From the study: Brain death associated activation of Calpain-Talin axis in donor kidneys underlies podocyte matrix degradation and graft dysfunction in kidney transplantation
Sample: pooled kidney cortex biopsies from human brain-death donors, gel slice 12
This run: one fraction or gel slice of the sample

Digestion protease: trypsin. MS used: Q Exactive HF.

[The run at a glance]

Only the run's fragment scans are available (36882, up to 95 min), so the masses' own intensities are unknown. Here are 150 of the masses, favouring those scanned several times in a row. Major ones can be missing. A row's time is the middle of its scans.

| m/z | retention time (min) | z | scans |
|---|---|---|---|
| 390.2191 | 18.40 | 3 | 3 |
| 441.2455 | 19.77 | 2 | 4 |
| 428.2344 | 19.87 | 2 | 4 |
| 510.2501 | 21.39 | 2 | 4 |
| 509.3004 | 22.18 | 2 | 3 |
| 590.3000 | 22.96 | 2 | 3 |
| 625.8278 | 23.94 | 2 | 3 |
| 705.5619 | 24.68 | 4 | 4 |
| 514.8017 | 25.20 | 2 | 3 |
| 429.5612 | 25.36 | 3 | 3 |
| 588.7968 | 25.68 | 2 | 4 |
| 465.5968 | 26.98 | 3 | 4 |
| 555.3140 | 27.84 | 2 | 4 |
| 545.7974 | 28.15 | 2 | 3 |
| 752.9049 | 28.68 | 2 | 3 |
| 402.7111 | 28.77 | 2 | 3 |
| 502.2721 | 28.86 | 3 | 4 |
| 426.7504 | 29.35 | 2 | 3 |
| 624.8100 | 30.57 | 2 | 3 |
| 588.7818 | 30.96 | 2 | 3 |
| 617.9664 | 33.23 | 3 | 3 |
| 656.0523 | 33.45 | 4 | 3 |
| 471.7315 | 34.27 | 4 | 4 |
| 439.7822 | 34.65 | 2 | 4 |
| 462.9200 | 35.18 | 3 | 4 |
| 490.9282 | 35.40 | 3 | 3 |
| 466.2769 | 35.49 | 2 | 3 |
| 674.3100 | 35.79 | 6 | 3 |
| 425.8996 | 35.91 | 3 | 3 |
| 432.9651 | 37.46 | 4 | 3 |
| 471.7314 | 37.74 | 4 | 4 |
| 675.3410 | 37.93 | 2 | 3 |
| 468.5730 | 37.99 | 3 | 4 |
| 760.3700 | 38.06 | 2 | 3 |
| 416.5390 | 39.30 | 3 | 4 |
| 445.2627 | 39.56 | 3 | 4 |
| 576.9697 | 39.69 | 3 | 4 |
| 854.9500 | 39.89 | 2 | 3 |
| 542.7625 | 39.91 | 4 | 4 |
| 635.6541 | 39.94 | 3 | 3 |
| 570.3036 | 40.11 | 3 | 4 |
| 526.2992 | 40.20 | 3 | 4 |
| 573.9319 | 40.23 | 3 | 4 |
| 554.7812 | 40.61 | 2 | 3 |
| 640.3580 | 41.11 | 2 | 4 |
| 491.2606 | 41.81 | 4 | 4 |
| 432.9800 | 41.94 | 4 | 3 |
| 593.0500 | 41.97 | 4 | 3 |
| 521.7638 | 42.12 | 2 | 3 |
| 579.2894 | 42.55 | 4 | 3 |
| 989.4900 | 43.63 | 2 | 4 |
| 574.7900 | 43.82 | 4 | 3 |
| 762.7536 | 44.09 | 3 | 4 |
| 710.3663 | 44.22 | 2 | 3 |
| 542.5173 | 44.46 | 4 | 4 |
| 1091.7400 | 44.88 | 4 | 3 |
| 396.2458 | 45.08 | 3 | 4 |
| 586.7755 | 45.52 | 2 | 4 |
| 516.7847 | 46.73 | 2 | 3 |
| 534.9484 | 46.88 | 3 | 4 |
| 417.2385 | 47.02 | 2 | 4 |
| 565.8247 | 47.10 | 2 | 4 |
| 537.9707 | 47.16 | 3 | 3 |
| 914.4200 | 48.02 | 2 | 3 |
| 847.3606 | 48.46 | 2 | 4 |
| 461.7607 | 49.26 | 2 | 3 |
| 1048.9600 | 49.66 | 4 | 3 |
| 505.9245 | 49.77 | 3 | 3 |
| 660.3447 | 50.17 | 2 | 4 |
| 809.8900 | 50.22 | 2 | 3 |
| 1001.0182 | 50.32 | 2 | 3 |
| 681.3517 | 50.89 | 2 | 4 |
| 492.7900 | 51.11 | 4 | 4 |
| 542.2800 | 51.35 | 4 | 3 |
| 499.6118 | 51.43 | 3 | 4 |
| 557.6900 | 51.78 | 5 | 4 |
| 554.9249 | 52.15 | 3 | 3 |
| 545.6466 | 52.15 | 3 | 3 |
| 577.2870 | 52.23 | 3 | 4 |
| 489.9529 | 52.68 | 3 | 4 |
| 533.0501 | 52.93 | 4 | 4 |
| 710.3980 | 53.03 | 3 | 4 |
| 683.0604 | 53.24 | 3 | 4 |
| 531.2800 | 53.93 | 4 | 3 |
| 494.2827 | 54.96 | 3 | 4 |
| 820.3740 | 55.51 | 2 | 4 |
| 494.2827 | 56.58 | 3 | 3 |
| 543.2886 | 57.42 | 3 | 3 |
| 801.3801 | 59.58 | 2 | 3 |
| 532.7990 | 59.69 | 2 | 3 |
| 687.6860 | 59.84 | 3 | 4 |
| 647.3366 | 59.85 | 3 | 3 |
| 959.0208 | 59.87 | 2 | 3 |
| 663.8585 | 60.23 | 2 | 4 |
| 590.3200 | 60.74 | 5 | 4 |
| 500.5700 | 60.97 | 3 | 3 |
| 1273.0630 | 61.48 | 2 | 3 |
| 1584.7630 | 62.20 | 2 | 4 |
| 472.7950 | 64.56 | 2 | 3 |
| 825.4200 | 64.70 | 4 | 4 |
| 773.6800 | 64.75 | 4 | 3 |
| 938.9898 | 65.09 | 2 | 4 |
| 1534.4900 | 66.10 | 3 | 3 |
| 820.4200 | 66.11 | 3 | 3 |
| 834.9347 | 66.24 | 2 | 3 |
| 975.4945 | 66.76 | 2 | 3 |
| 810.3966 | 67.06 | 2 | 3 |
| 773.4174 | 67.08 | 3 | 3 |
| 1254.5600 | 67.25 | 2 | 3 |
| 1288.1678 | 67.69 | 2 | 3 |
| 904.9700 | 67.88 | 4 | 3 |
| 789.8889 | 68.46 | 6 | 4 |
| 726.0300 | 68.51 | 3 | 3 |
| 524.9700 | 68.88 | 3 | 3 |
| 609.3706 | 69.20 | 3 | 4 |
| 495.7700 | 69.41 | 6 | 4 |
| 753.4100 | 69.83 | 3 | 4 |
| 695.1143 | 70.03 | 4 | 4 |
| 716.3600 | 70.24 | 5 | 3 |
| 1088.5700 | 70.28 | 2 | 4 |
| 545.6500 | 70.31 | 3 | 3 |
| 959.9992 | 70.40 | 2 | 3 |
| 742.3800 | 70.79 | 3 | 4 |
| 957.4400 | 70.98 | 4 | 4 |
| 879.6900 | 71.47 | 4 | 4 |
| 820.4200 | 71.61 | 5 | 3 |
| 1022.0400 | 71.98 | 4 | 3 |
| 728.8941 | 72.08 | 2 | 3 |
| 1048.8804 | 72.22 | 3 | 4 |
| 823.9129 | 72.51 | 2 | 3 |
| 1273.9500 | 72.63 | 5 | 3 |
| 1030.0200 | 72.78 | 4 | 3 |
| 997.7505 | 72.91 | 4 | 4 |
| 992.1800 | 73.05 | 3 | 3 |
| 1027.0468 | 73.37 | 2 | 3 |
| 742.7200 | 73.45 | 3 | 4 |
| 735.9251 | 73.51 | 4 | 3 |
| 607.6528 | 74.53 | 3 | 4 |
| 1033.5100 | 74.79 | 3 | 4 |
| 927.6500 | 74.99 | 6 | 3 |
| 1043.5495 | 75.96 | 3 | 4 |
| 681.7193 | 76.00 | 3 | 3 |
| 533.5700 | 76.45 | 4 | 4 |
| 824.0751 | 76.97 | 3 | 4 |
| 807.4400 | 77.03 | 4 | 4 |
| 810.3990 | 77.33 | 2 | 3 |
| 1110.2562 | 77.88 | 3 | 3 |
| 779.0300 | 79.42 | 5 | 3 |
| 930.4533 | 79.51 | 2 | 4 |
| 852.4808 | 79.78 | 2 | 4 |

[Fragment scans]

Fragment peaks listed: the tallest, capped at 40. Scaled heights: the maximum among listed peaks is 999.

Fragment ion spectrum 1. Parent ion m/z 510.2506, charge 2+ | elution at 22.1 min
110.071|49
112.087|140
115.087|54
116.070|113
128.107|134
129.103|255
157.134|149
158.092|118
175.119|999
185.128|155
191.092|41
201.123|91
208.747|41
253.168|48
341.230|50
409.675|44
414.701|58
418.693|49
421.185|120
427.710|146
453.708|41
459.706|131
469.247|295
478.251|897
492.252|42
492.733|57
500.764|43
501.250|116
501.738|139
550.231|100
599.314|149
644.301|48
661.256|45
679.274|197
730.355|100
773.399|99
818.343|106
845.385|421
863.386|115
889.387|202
Suggested sequence: LAREEMDR, 99%
Ion assignments:
110.071|49 "unknown"
112.087|140 "imm(R-NH3)"
115.087|54 "unknown"
116.070|113 "unknown"
128.107|134 "unknown"
129.103|255 "unknown"
157.134|149 "a2"
158.092|118 "y1-NH3"
175.119|999 "y1"
185.128|155 "b2"
191.092|41 "unknown"
201.123|91 "unknown"
208.747|41 "unknown"
253.168|48 "unknown"
341.230|50 "b3"
409.675|44 "y6-NH3++"
414.701|58 "unknown"
418.693|49 "unknown"
421.185|120 "y3"
427.710|146 "unknown"
453.708|41 "y7++"
459.706|131 "unknown"
469.247|295 "unknown"
478.251|897 "unknown"
492.252|42 "unknown"
492.733|57 "unknown"
500.764|43 "unknown"
501.250|116 "precursor-H2O++"
501.738|139 "precursor-NH3++"
550.231|100 "y4"
599.314|149 "b5"
644.301|48 "unknown"
661.256|45 "y5-H2O"
679.274|197 "y5"
730.355|100 "b6"
773.399|99 "unknown"
818.343|106 "y6-NH3"
845.385|421 "b7"
863.386|115 "unknown"
889.387|202 "y7-NH3"

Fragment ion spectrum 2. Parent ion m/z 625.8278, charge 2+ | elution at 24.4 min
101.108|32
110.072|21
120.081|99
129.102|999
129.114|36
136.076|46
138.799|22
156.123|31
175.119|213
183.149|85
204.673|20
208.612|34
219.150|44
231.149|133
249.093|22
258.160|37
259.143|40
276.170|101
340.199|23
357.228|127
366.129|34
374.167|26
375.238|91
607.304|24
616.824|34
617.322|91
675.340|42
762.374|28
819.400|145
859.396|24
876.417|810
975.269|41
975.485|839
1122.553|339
Suggested sequence: KFVGGSGQVSER, 99%
Ion assignments:
101.108|32 "a1"
110.072|21 "unknown"
120.081|99 "imm(F)"
129.102|999 "unknown"
129.114|36 "imm(R)"
136.076|46 "unknown"
138.799|22 "unknown"
156.123|31 "unknown"
175.119|213 "y1"
183.149|85 "unknown"
204.673|20 "unknown"
208.612|34 "unknown"
219.150|44 "unknown"
231.149|133 "unknown"
249.093|22 "unknown"
258.160|37 "b2-H2O"
259.143|40 "b2-NH3"
276.170|101 "b2"
340.199|23 "unknown"
357.228|127 "b3-H2O"
366.129|34 "unknown"
374.167|26 "y3-NH3"
375.238|91 "b3"
607.304|24 "unknown"
616.824|34 "precursor-H2O++"
617.322|91 "unknown"
675.340|42 "y6"
762.374|28 "y7"
819.400|145 "y8"
859.396|24 "y9-NH3"
876.417|810 "y9"
975.269|41 "unknown"
975.485|839 "y10"
1122.553|339 "y11"

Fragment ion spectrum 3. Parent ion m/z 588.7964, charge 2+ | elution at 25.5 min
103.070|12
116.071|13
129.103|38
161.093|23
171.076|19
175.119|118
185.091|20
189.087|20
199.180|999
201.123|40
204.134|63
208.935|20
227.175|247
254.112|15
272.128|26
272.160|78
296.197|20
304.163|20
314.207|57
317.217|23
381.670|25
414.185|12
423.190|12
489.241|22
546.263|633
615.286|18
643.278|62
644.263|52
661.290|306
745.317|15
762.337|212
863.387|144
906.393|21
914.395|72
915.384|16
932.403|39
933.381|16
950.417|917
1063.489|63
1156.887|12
Suggested sequence: LLSWSDNWR, 95%
Ion assignments:
103.070|12 "unknown"
116.071|13 "unknown"
129.103|38 "unknown"
161.093|23 "unknown"
171.076|19 "unknown"
175.119|118 "y1"
185.091|20 "unknown"
189.087|20 "unknown"
199.180|999 "a2"
201.123|40 "int(LS)"
204.134|63 "unknown"
208.935|20 "unknown"
227.175|247 "b2"
254.112|15 "unknown"
272.128|26 "unknown"
272.160|78 "unknown"
296.197|20 "b3-H2O"
304.163|20 "unknown"
314.207|57 "b3"
317.217|23 "unknown"
381.670|25 "unknown"
414.185|12 "unknown"
423.190|12 "y6-H2O++"
489.241|22 "unknown"
546.263|633 "unknown"
615.286|18 "unknown"
643.278|62 "unknown"
644.263|52 "unknown"
661.290|306 "unknown"
745.317|15 "unknown"
762.337|212 "unknown"
863.387|144 "y6"
906.393|21 "unknown"
914.395|72 "unknown"
915.384|16 "unknown"
932.403|39 "y7-H2O"
933.381|16 "y7-NH3"
950.417|917 "y7"
1063.489|63 "y8"
1156.887|12 "unknown"

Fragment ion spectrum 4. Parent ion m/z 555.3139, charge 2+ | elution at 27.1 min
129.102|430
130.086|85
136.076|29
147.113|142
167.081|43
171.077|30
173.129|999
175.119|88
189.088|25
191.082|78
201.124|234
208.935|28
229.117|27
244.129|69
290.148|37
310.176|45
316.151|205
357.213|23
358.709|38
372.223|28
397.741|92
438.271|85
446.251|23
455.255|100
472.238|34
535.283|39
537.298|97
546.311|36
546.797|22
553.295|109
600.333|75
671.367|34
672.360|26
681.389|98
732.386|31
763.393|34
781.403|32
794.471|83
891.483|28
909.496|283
Suggested sequence: SIDLKDKYK, 99%
Ion assignments:
129.102|430 "y1-H2O"
130.086|85 "y1-NH3"
136.076|29 "imm(Y)"
147.113|142 "y1"
167.081|43 "unknown"
171.077|30 "unknown"
173.129|999 "a2"
175.119|88 "unknown"
189.088|25 "unknown"
191.082|78 "unknown"
201.124|234 "b2"
208.935|28 "unknown"
229.117|27 "int(ID)"
244.129|69 "int(KD)"
290.148|37 "unknown"
310.176|45 "y2"
316.151|205 "b3"
357.213|23 "int(DLK)"
358.709|38 "unknown"
372.223|28 "int(KDK)"
397.741|92 "y6++"
438.271|85 "y3"
446.251|23 "y7-H2O++"
455.255|100 "y7++"
472.238|34 "int(DLKD)"
535.283|39 "y4-H2O"
537.298|97 "unknown"
546.311|36 "precursor-H2O++"
546.797|22 "precursor-NH3++"
553.295|109 "y4"
600.333|75 "unknown"
671.367|34 "unknown"
672.360|26 "b6"
681.389|98 "y5"
732.386|31 "unknown"
763.393|34 "unknown"
781.403|32 "unknown"
794.471|83 "y6"
891.483|28 "y7-H2O"
909.496|283 "y7"

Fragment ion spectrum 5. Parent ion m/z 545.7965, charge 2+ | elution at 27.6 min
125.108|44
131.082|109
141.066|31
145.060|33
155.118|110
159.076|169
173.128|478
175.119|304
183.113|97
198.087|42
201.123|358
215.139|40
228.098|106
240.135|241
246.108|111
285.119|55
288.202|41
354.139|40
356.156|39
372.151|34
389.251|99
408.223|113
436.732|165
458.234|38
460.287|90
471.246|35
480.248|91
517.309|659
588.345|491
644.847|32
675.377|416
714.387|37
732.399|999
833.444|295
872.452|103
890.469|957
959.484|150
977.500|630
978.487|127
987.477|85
Suggested sequence: LSGTGSAGATIR, 99%
Ion assignments:
125.108|44 "unknown"
131.082|109 "int(GT-CO)"
141.066|31 "int(GT-H2O)"
145.060|33 "int(SG)"
155.118|110 "unknown"
159.076|169 "int(GT)"
173.128|478 "a2"
175.119|304 "y1"
183.113|97 "b2-H2O"
198.087|42 "unknown"
201.123|358 "b2"
215.139|40 "int(TI)"
228.098|106 "int(SGT-H2O)"
240.135|241 "b3-H2O"
246.108|111 "int(SGT)"
285.119|55 "unknown"
288.202|41 "y2"
354.139|40 "unknown"
356.156|39 "unknown"
372.151|34 "unknown"
389.251|99 "y3"
408.223|113 "y9-H2O++"
436.732|165 "y10-H2O++"
458.234|38 "unknown"
460.287|90 "y4"
471.246|35 "unknown"
480.248|91 "y11-H2O++"
517.309|659 "y5"
588.345|491 "y6"
644.847|32 "unknown"
675.377|416 "y7"
714.387|37 "y8-H2O"
732.399|999 "y8"
833.444|295 "y9"
872.452|103 "y10-H2O"
890.469|957 "y10"
959.484|150 "y11-H2O"
977.500|630 "y11"
978.487|127 "unknown"
987.477|85 "unknown"

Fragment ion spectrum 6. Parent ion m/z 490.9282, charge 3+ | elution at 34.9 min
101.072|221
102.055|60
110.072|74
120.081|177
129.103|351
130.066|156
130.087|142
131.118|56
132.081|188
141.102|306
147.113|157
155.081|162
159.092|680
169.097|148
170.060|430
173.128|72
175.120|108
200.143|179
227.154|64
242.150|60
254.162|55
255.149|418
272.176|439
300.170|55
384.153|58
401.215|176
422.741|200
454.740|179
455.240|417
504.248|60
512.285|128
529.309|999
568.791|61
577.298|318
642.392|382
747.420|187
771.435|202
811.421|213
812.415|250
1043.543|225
Suggested sequence: WLQGSQELPREK, 99%
Ion assignments:
101.072|221 "imm(Q)"
102.055|60 "imm(E)"
110.072|74 "unknown"
120.081|177 "unknown"
129.103|351 "y1-H2O"
130.066|156 "y2-NH3++"
130.087|142 "y1-NH3"
131.118|56 "unknown"
132.081|188 "unknown"
141.102|306 "unknown"
147.113|157 "y1"
155.081|162 "unknown"
159.092|680 "imm(W)"
169.097|148 "unknown"
170.060|430 "unknown"
173.128|72 "unknown"
175.120|108 "unknown"
200.143|179 "unknown"
227.154|64 "unknown"
242.150|60 "int(LQ)"
254.162|55 "int(PR)"
255.149|418 "unknown"
272.176|439 "a2"
300.170|55 "b2"
384.153|58 "unknown"
401.215|176 "unknown"
422.741|200 "unknown"
454.740|179 "unknown"
455.240|417 "unknown"
504.248|60 "unknown"
512.285|128 "y4-NH3"
529.309|999 "y4"
568.791|61 "unknown"
577.298|318 "y10-H2O++"
642.392|382 "y5"
747.420|187 "unknown"
771.435|202 "y6"
811.421|213 "unknown"
812.415|250 "unknown"
1043.543|225 "y9"

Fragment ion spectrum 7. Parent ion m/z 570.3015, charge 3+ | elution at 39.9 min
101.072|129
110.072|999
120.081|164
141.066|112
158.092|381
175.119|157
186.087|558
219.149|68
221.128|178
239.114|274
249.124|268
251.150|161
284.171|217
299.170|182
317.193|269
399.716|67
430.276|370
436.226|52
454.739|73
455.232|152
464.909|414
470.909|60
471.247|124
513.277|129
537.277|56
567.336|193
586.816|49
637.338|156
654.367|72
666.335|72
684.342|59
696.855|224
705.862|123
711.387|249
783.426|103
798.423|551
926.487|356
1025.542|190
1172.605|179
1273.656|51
Suggested sequence: NAIHTFVQSGSHLAAR, 99%
Ion assignments:
101.072|129 "imm(Q)"
110.072|999 "imm(H)"
120.081|164 "imm(F)"
141.066|112 "unknown"
158.092|381 "a2"
175.119|157 "y1"
186.087|558 "b2"
219.149|68 "unknown"
221.128|178 "int(TF-CO)"
239.114|274 "int(HT)"
249.124|268 "int(TF)"
251.150|161 "int(IH)"
284.171|217 "y5++"
299.170|182 "b3"
317.193|269 "y3"
399.716|67 "y8++"
430.276|370 "y4"
436.226|52 "b4"
454.739|73 "y9-H2O++"
455.232|152 "y9-NH3++"
464.909|414 "unknown"
470.909|60 "y13+++"
471.247|124 "unknown"
513.277|129 "y10++"
537.277|56 "b5"
567.336|193 "y5"
586.816|49 "y11++"
637.338|156 "y12++"
654.367|72 "y6"
666.335|72 "b6-H2O"
684.342|59 "b6"
696.855|224 "b13++"
705.862|123 "y13++"
711.387|249 "y7"
783.426|103 "b7"
798.423|551 "y8"
926.487|356 "y9"
1025.542|190 "y10"
1172.605|179 "y11"
1273.656|51 "y12"

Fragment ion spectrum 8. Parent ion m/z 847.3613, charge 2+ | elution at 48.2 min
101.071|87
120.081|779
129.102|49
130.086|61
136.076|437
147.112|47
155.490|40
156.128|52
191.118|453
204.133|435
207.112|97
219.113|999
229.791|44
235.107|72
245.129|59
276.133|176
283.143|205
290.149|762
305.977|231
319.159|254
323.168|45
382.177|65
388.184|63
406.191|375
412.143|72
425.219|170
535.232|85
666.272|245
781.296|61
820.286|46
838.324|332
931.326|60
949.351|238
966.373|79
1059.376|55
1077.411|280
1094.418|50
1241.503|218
Suggested sequence: FAAYFQQGDMESN(deam)GK, 99%
Ion assignments:
101.071|87 "imm(Q)"
120.081|779 "imm(F)"
129.102|49 "y1-H2O"
130.086|61 "y1-NH3"
136.076|437 "imm(Y)"
147.112|47 "y1"
155.490|40 "unknown"
156.128|52 "unknown"
191.118|453 "a2"
204.133|435 "y2"
207.112|97 "int(AY-CO)"
219.113|999 "b2"
229.791|44 "unknown"
235.107|72 "int(AY)"
245.129|59 "unknown"
276.133|176 "int(FQ)"
283.143|205 "unknown"
290.149|762 "b3"
305.977|231 "unknown"
319.159|254 "y3"
323.168|45 "unknown"
382.177|65 "unknown"
388.184|63 "y4-H2O"
406.191|375 "y4"
412.143|72 "unknown"
425.219|170 "unknown"
535.232|85 "y5"
666.272|245 "y6"
781.296|61 "y7"
820.286|46 "unknown"
838.324|332 "y8"
931.326|60 "unknown"
949.351|238 "y9-NH3"
966.373|79 "y9"
1059.376|55 "unknown"
1077.411|280 "y10-NH3"
1094.418|50 "unknown"
1241.503|218 "y11"

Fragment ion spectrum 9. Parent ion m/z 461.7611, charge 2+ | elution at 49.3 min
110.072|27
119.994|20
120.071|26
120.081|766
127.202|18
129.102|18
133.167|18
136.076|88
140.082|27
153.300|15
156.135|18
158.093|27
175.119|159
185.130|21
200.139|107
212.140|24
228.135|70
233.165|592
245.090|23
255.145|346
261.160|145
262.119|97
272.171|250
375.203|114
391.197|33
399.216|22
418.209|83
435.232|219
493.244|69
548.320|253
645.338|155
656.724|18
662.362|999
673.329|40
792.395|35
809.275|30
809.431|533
Suggested sequence: IFNLYPR, 99%
Ion assignments:
110.072|27 "unknown"
119.994|20 "unknown"
120.071|26 "unknown"
120.081|766 "imm(F)"
127.202|18 "unknown"
129.102|18 "unknown"
133.167|18 "unknown"
136.076|88 "imm(Y)"
140.082|27 "unknown"
153.300|15 "unknown"
156.135|18 "unknown"
158.093|27 "y1-NH3"
175.119|159 "y1"
185.130|21 "unknown"
200.139|107 "int(NL-CO)"
212.140|24 "unknown"
228.135|70 "int(NL)"
233.165|592 "a2"
245.090|23 "unknown"
255.145|346 "y2-NH3"
261.160|145 "b2"
262.119|97 "int(FN)"
272.171|250 "y2"
375.203|114 "b3"
391.197|33 "int(NLY)"
399.216|22 "unknown"
418.209|83 "y3-NH3"
435.232|219 "y3"
493.244|69 "unknown"
548.320|253 "y4"
645.338|155 "y5-NH3"
656.724|18 "unknown"
662.362|999 "y5"
673.329|40 "unknown"
792.395|35 "unknown"
809.275|30 "unknown"
809.431|533 "y6"

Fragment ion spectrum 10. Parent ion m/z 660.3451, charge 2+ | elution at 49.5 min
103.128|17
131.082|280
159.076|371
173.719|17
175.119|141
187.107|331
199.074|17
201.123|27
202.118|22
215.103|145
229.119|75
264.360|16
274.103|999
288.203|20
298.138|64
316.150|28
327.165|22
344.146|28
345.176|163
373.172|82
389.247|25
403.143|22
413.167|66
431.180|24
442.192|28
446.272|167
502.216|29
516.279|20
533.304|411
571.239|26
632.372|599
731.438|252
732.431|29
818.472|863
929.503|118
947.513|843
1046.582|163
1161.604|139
Suggested sequence: SADVESVVSGTLR, 99%
Ion assignments:
103.128|17 "unknown"
131.082|280 "a2"
159.076|371 "b2"
173.719|17 "unknown"
175.119|141 "y1"
187.107|331 "int(SV)"
199.074|17 "unknown"
201.123|27 "int(VE-CO)"
202.118|22 "unknown"
215.103|145 "int(DV)"
229.119|75 "int(VE)"
264.360|16 "unknown"
274.103|999 "b3"
288.203|20 "y2"
298.138|64 "int(VES-H2O)"
316.150|28 "int(VES)"
327.165|22 "unknown"
344.146|28 "int(DVE)"
345.176|163 "a4"
373.172|82 "b4"
389.247|25 "y3"
403.143|22 "unknown"
413.167|66 "unknown"
431.180|24 "int(DVES)"
442.192|28 "unknown"
446.272|167 "y4"
502.216|29 "b5"
516.279|20 "y5-NH3"
533.304|411 "y5"
571.239|26 "b6-H2O"
632.372|599 "y6"
731.438|252 "y7"
732.431|29 "unknown"
818.472|863 "y8"
929.503|118 "y9-H2O"
947.513|843 "y9"
1046.582|163 "y10"
1161.604|139 "y11"

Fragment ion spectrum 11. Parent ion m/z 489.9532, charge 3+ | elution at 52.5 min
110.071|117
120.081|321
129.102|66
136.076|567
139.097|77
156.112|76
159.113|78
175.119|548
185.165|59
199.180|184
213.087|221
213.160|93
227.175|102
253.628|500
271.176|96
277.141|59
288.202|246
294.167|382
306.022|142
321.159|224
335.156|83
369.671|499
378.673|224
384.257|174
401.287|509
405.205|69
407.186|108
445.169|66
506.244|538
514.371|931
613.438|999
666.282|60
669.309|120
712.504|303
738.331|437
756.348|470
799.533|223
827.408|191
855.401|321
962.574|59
Suggested sequence: RHPDYSVVLLLR, 99%
Ion assignments:
110.071|117 "imm(H)"
120.081|321 "unknown"
129.102|66 "unknown"
136.076|567 "imm(Y)"
139.097|77 "unknown"
156.112|76 "unknown"
159.113|78 "unknown"
175.119|548 "y1"
185.165|59 "int(VL-CO)"
199.180|184 "int(LL-CO)"
213.087|221 "int(PD)"
213.160|93 "int(VL)"
227.175|102 "int(LL)"
253.628|500 "b4++"
271.176|96 "y2-NH3"
277.141|59 "b2-NH3"
288.202|246 "y2"
294.167|382 "b2"
306.022|142 "unknown"
321.159|224 "unknown"
335.156|83 "b5++"
369.671|499 "b6-H2O++"
378.673|224 "b6++"
384.257|174 "y3-NH3"
401.287|509 "y3"
405.205|69 "unknown"
407.186|108 "unknown"
445.169|66 "unknown"
506.244|538 "b4"
514.371|931 "y4"
613.438|999 "y5"
666.282|60 "unknown"
669.309|120 "b5"
712.504|303 "y6"
738.331|437 "b6-H2O"
756.348|470 "b6"
799.533|223 "y7"
827.408|191 "a7"
855.401|321 "b7"
962.574|59 "unknown"

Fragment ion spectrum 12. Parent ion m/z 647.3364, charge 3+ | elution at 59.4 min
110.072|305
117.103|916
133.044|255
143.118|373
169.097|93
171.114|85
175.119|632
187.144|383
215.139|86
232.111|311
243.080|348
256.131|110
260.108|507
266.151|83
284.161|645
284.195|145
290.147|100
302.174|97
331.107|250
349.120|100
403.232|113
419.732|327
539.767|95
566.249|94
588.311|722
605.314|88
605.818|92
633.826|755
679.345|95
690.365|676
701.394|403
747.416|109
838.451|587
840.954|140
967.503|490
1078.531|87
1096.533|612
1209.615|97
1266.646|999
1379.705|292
Suggested sequence: VC(cam)STLLGLEEHLNALDR, 99%
Ion assignments:
110.072|305 "imm(H)"
117.103|916 "unknown"
133.044|255 "imm(C(cam))"
143.118|373 "int(LG-CO)"
169.097|93 "unknown"
171.114|85 "int(LG)"
175.119|632 "y1"
187.144|383 "int(TL-CO)"
215.139|86 "int(TL)"
232.111|311 "a2"
243.080|348 "unknown"
256.131|110 "unknown"
260.108|507 "b2"
266.151|83 "unknown"
284.161|645 "int(STL-H2O)"
284.195|145 "int(LLG)"
290.147|100 "y2"
302.174|97 "int(STL)"
331.107|250 "int(C(cam)ST-H2O)"
349.120|100 "int(C(cam)ST)"
403.232|113 "y3"
419.732|327 "y7++"
539.767|95 "y9-H2O++"
566.249|94 "unknown"
588.311|722 "y5"
605.314|88 "y10++"
605.818|92 "y10++ 13C"
633.826|755 "y11++"
679.345|95 "unknown"
690.365|676 "y12++"
701.394|403 "y6"
747.416|109 "unknown"
838.451|587 "y7"
840.954|140 "y15++"
967.503|490 "y8"
1078.531|87 "y9-H2O"
1096.533|612 "y9"
1209.615|97 "y10"
1266.646|999 "y11"
1379.705|292 "y12"

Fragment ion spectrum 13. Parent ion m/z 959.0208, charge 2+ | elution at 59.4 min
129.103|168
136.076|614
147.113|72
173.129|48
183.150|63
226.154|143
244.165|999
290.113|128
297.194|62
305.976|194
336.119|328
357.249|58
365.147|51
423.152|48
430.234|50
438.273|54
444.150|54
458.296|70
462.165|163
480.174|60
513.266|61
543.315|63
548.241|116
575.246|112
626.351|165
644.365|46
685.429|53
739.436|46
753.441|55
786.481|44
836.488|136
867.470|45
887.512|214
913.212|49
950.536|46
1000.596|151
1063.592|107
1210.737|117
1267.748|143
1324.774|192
Suggested sequence: GSYGDLGGPIITTQVTIPK, 99%
Ion assignments:
129.103|168 "y1-H2O"
136.076|614 "imm(Y)"
147.113|72 "y1"
173.129|48 "unknown"
183.150|63 "unknown"
226.154|143 "y2-H2O"
244.165|999 "y2"
290.113|128 "b3-H2O"
297.194|62 "unknown"
305.976|194 "unknown"
336.119|328 "int(YGD)"
357.249|58 "y3"
365.147|51 "b4"
423.152|48 "int(SYGD)"
430.234|50 "unknown"
438.273|54 "unknown"
444.150|54 "unknown"
458.296|70 "y4"
462.165|163 "b5-H2O"
480.174|60 "b5"
513.266|61 "unknown"
543.315|63 "unknown"
548.241|116 "unknown"
575.246|112 "b6-H2O"
626.351|165 "unknown"
644.365|46 "unknown"
685.429|53 "y6"
739.436|46 "unknown"
753.441|55 "unknown"
786.481|44 "y7"
836.488|136 "unknown"
867.470|45 "unknown"
887.512|214 "y8"
913.212|49 "unknown"
950.536|46 "unknown"
1000.596|151 "y9"
1063.592|107 "unknown"
1210.737|117 "y11"
1267.748|143 "y12"
1324.774|192 "y13"

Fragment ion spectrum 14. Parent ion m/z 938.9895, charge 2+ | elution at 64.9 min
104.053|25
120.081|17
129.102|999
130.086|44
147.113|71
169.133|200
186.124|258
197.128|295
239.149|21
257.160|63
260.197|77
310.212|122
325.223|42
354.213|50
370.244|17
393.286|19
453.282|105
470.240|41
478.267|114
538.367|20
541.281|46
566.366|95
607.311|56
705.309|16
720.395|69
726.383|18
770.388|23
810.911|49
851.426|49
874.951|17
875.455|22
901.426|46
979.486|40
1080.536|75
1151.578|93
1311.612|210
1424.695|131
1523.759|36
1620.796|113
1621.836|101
Suggested sequence: AGKPVIC(cam)ATQMLESMIK, 99%
Ion assignments:
104.053|25 "imm(M)"
120.081|17 "unknown"
129.102|999 "y1-H2O"
130.086|44 "y1-NH3"
147.113|71 "y1"
169.133|200 "int(PV-CO)"
186.124|258 "int(GK)"
197.128|295 "int(PV)"
239.149|21 "b3-H2O"
257.160|63 "b3"
260.197|77 "y2"
310.212|122 "int(PVI)"
325.223|42 "int(KPV)"
354.213|50 "b4"
370.244|17 "unknown"
393.286|19 "unknown"
453.282|105 "b5"
470.240|41 "int(PVIC(cam))"
478.267|114 "y4"
538.367|20 "a6"
541.281|46 "int(PVIC(cam)A)"
566.366|95 "b6"
607.311|56 "y5"
705.309|16 "unknown"
720.395|69 "y6"
726.383|18 "unknown"
770.388|23 "unknown"
810.911|49 "y14++"
851.426|49 "y7"
874.951|17 "y15++"
875.455|22 "y15++ 13C"
901.426|46 "unknown"
979.486|40 "y8"
1080.536|75 "y9"
1151.578|93 "y10"
1311.612|210 "y11"
1424.695|131 "y12"
1523.759|36 "y13"
1620.796|113 "y14"
1621.836|101 "unknown"

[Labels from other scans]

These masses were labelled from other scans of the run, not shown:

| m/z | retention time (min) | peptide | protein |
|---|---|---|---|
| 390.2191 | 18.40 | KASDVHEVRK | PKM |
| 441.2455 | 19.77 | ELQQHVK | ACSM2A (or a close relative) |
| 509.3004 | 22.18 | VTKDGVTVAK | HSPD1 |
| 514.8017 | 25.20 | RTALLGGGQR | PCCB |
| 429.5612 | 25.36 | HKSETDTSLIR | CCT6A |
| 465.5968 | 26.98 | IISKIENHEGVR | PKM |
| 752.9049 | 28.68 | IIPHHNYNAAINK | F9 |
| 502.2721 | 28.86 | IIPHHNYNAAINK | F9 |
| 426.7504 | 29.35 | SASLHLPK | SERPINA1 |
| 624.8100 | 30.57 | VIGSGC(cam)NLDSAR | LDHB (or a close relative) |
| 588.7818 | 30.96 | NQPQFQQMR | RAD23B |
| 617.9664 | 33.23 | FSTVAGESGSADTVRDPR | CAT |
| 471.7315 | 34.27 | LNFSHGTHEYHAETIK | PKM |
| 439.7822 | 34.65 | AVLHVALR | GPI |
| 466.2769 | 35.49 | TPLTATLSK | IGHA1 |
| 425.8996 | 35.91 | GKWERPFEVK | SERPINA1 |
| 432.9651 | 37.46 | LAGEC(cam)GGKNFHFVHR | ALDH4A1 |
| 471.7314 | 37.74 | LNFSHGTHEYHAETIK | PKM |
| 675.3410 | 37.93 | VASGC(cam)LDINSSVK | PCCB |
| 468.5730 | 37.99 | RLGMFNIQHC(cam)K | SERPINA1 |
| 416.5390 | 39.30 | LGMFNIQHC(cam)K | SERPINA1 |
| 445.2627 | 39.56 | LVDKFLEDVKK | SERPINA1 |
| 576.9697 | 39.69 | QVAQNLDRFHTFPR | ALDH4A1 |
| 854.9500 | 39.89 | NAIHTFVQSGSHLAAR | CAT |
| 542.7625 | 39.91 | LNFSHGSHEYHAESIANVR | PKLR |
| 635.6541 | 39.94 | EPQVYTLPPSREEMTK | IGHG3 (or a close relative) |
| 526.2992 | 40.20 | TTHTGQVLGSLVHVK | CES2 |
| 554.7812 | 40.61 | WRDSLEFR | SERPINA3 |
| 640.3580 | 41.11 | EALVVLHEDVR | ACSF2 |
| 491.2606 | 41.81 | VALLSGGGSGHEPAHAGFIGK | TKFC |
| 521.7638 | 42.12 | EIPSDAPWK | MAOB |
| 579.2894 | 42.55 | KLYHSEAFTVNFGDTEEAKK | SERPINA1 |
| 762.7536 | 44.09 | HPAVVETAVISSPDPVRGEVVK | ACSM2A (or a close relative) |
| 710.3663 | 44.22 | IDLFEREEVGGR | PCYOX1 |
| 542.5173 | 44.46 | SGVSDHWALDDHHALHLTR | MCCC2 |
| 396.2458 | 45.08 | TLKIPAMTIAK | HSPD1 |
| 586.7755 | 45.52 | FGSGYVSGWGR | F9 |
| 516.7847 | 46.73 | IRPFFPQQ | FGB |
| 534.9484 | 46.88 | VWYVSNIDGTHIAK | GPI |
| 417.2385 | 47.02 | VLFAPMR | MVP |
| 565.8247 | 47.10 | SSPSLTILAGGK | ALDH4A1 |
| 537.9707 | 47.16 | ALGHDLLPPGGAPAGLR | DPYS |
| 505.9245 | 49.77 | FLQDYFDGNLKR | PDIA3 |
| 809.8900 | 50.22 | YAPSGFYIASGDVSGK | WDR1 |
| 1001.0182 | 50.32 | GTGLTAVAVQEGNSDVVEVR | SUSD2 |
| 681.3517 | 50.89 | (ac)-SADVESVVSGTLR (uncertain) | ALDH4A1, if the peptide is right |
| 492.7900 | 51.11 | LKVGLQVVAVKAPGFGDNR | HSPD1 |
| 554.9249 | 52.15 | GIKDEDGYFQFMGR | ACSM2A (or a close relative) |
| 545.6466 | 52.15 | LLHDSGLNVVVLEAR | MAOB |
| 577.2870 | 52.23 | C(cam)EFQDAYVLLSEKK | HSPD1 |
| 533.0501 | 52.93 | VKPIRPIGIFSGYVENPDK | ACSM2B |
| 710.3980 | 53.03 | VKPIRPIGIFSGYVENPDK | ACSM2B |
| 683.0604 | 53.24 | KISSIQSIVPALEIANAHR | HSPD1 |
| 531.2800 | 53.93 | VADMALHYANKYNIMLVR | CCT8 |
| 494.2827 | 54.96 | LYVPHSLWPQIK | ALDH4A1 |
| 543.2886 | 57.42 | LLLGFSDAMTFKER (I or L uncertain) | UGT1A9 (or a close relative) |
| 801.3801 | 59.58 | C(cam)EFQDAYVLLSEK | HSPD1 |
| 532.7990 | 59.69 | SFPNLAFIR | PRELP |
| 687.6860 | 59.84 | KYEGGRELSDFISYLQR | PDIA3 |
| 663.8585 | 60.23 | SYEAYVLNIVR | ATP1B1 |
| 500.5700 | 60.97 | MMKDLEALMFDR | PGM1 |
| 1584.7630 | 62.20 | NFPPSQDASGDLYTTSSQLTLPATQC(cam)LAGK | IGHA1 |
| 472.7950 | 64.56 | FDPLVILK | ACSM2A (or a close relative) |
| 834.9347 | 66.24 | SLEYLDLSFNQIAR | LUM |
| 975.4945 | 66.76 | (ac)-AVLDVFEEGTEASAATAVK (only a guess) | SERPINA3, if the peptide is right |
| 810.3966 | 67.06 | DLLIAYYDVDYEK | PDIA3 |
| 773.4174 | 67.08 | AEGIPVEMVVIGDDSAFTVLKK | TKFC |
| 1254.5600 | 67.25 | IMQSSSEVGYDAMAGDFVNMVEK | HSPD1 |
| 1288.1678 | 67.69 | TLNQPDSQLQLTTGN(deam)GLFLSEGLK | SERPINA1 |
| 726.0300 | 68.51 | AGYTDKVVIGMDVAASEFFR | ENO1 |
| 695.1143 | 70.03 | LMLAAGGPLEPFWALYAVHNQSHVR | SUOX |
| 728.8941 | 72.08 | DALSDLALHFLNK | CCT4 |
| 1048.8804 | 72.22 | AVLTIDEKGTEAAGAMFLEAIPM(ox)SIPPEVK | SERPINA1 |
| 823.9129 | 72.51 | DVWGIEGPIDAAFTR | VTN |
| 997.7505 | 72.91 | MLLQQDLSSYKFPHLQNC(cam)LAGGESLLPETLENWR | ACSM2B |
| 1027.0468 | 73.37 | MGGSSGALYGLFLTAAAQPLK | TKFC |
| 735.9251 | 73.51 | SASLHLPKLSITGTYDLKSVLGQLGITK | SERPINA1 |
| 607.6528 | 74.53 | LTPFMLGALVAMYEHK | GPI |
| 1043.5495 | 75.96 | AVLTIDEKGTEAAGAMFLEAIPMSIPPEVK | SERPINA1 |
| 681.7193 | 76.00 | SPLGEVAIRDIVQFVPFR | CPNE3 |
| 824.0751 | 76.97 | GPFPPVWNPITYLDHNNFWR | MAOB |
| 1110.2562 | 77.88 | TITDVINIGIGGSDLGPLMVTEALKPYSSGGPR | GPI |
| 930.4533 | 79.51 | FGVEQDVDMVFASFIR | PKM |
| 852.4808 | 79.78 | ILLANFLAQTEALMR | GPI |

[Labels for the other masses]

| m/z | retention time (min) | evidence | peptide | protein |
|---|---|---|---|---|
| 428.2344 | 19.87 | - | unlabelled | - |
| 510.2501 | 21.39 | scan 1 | LAREEMDR | COASY |
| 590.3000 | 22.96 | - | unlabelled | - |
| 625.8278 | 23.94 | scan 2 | KFVGGSGQVSER | MAOB (or a close relative) |
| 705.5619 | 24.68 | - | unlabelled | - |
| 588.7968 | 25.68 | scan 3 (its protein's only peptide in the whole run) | LLSWSDNWR | NT5C (rests on one peptide) |
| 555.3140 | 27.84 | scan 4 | SIDLKDKYK | HSPD1 |
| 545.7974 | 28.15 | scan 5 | LSGTGSAGATIR | PGM1 |
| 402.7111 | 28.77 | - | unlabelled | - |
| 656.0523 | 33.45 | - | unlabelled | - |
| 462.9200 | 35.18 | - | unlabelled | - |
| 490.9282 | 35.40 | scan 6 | WLQGSQELPREK | IGHA1 (or a close relative) |
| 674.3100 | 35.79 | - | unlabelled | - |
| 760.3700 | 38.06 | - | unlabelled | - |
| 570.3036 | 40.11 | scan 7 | NAIHTFVQSGSHLAAR | CAT |
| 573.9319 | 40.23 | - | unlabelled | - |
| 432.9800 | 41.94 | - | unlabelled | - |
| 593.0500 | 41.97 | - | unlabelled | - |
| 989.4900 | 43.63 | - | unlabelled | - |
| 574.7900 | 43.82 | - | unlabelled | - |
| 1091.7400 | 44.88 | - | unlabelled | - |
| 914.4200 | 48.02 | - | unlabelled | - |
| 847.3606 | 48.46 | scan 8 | FAAYFQQGDMESN(deam)GK | GPI |
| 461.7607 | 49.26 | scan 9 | IFNLYPR | DPYS (or a close relative) |
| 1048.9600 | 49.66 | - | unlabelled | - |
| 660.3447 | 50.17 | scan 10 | SADVESVVSGTLR | ALDH4A1 |
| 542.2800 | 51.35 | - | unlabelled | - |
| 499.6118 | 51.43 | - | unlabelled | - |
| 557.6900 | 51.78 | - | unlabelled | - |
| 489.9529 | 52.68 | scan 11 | RHPDYSVVLLLR | ALB |
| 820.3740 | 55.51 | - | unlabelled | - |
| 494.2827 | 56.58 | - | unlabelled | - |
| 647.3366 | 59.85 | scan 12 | VC(cam)STLLGLEEHLNALDR | TKFC |
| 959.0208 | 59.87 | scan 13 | GSYGDLGGPIITTQVTIPK | HNRNPK |
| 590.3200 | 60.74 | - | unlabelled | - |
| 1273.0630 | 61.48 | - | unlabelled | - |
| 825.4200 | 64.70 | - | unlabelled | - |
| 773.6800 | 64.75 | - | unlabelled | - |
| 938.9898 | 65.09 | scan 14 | AGKPVIC(cam)ATQMLESMIK | PKM |
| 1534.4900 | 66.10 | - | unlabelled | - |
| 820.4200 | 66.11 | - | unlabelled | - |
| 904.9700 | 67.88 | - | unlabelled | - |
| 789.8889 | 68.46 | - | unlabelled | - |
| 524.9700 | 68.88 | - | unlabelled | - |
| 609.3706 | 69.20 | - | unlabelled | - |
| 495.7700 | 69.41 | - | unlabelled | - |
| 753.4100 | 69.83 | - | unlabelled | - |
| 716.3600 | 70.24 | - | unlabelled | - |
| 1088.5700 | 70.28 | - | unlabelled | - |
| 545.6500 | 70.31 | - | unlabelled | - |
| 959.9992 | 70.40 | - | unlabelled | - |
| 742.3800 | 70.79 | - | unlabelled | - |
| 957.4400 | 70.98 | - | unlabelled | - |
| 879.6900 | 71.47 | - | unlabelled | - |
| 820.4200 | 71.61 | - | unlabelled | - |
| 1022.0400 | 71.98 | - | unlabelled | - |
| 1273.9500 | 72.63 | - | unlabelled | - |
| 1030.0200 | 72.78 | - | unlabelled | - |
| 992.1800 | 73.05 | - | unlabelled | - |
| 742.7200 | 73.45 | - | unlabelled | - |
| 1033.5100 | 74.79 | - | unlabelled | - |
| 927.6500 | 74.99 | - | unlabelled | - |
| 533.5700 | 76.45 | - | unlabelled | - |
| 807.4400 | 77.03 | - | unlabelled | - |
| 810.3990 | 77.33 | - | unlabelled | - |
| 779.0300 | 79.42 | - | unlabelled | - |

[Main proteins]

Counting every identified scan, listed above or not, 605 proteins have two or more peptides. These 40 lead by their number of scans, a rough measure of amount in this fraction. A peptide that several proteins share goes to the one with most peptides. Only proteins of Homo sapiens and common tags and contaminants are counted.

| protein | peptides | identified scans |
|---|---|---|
| 60 kDa heat shock protein, mitochondrial (HSPD1, P10809) | 74 | 393 |
| Pyruvate kinase PKM (PKM, P14618) | 64 | 240 |
| Alpha-1-antitrypsin (SERPINA1, P01009) | 49 | 209 |
| Acyl-coenzyme A synthetase ACSM2A, mitochondrial (ACSM2A, Q08AH3) | 50 | 161 |
| Glucose-6-phosphate isomerase (GPI, P06744) | 48 | 157 |
| Delta-1-pyrroline-5-carboxylate dehydrogenase, mitochondrial (ALDH4A1, P30038) | 36 | 135 |
| Protein disulfide-isomerase A3 (PDIA3, P30101) | 52 | 118 |
| Amine oxidase [flavin-containing] B (MAOB, P27338) | 44 | 113 |
| Protein disulfide-isomerase (P4HB, P07237) | 49 | 100 |
| Methylcrotonoyl-CoA carboxylase beta chain, mitochondrial (MCCC2, Q9HCC0) | 40 | 94 |
| Triokinase/FMN cyclase (TKFC, Q3LXA3) | 44 | 93 |
| Catalase (CAT, P04040) | 47 | 90 |
| Glutamate dehydrogenase 1, mitochondrial (GLUD1, P00367) | 42 | 87 |
| T-complex protein 1 subunit beta (CCT2, P78371) | 44 | 86 |
| Propionyl-CoA carboxylase beta chain, mitochondrial (PCCB, P05166) | 39 | 80 |
| Phosphoglucomutase-1 (PGM1, P36871) | 43 | 77 |
| Fibrinogen beta chain (FGB, P02675) | 40 | 76 |
| Dihydropyrimidinase (DPYS, Q14117) | 38 | 74 |
| T-complex protein 1 subunit theta (CCT8, P50990) | 46 | 72 |
| Medium-chain acyl-CoA ligase ACSF2, mitochondrial (ACSF2, Q96CM8) | 40 | 71 |
| WD repeat-containing protein 1 (WDR1, O75083) | 38 | 71 |
| Non-POU domain-containing octamer-binding protein (NONO, Q15233) | 41 | 68 |
| Amine oxidase [flavin-containing] A (MAOA, P21397) | 28 | 67 |
| Alpha-1-antichymotrypsin (SERPINA3, P01011) | 27 | 67 |
| T-complex protein 1 subunit gamma (CCT3, P49368) | 40 | 66 |
| T-complex protein 1 subunit zeta (CCT6A, P40227) | 37 | 61 |
| Bifunctional epoxide hydrolase 2 (EPHX2, P34913) | 33 | 58 |
| Heterogeneous nuclear ribonucleoprotein K (HNRNPK, P61978) | 30 | 58 |
| T-complex protein 1 subunit epsilon (CCT5, P48643) | 36 | 57 |
| Serine/threonine-protein phosphatase 2A 65 kDa regulatory subunit A alpha isoform (PPP2R1A, P30153) | 34 | 57 |
| T-complex protein 1 subunit delta (CCT4, P50991) | 36 | 56 |
| Albumin (ALB, P02768) | 38 | 55 |
| Choline dehydrogenase, mitochondrial (CHDH, Q8NE62) | 34 | 53 |
| EH domain-containing protein 1 (EHD1, Q9H4M9) | 37 | 52 |
| Formimidoyltransferase-cyclodeaminase (FTCD, O95954) | 33 | 51 |
| Pyruvate kinase PKLR (PKLR, P30613) | 34 | 49 |
| Sodium/potassium-transporting ATPase subunit beta-1 (ATP1B1, P05026) | 29 | 49 |
| T-complex protein 1 subunit eta (CCT7, Q99832) | 34 | 48 |
| T-complex protein 1 subunit alpha (TCP1, P17987) | 31 | 48 |
| Acyl-coenzyme A synthetase ACSM2B, mitochondrial (ACSM2B, Q68CK6) | 13 | 47 |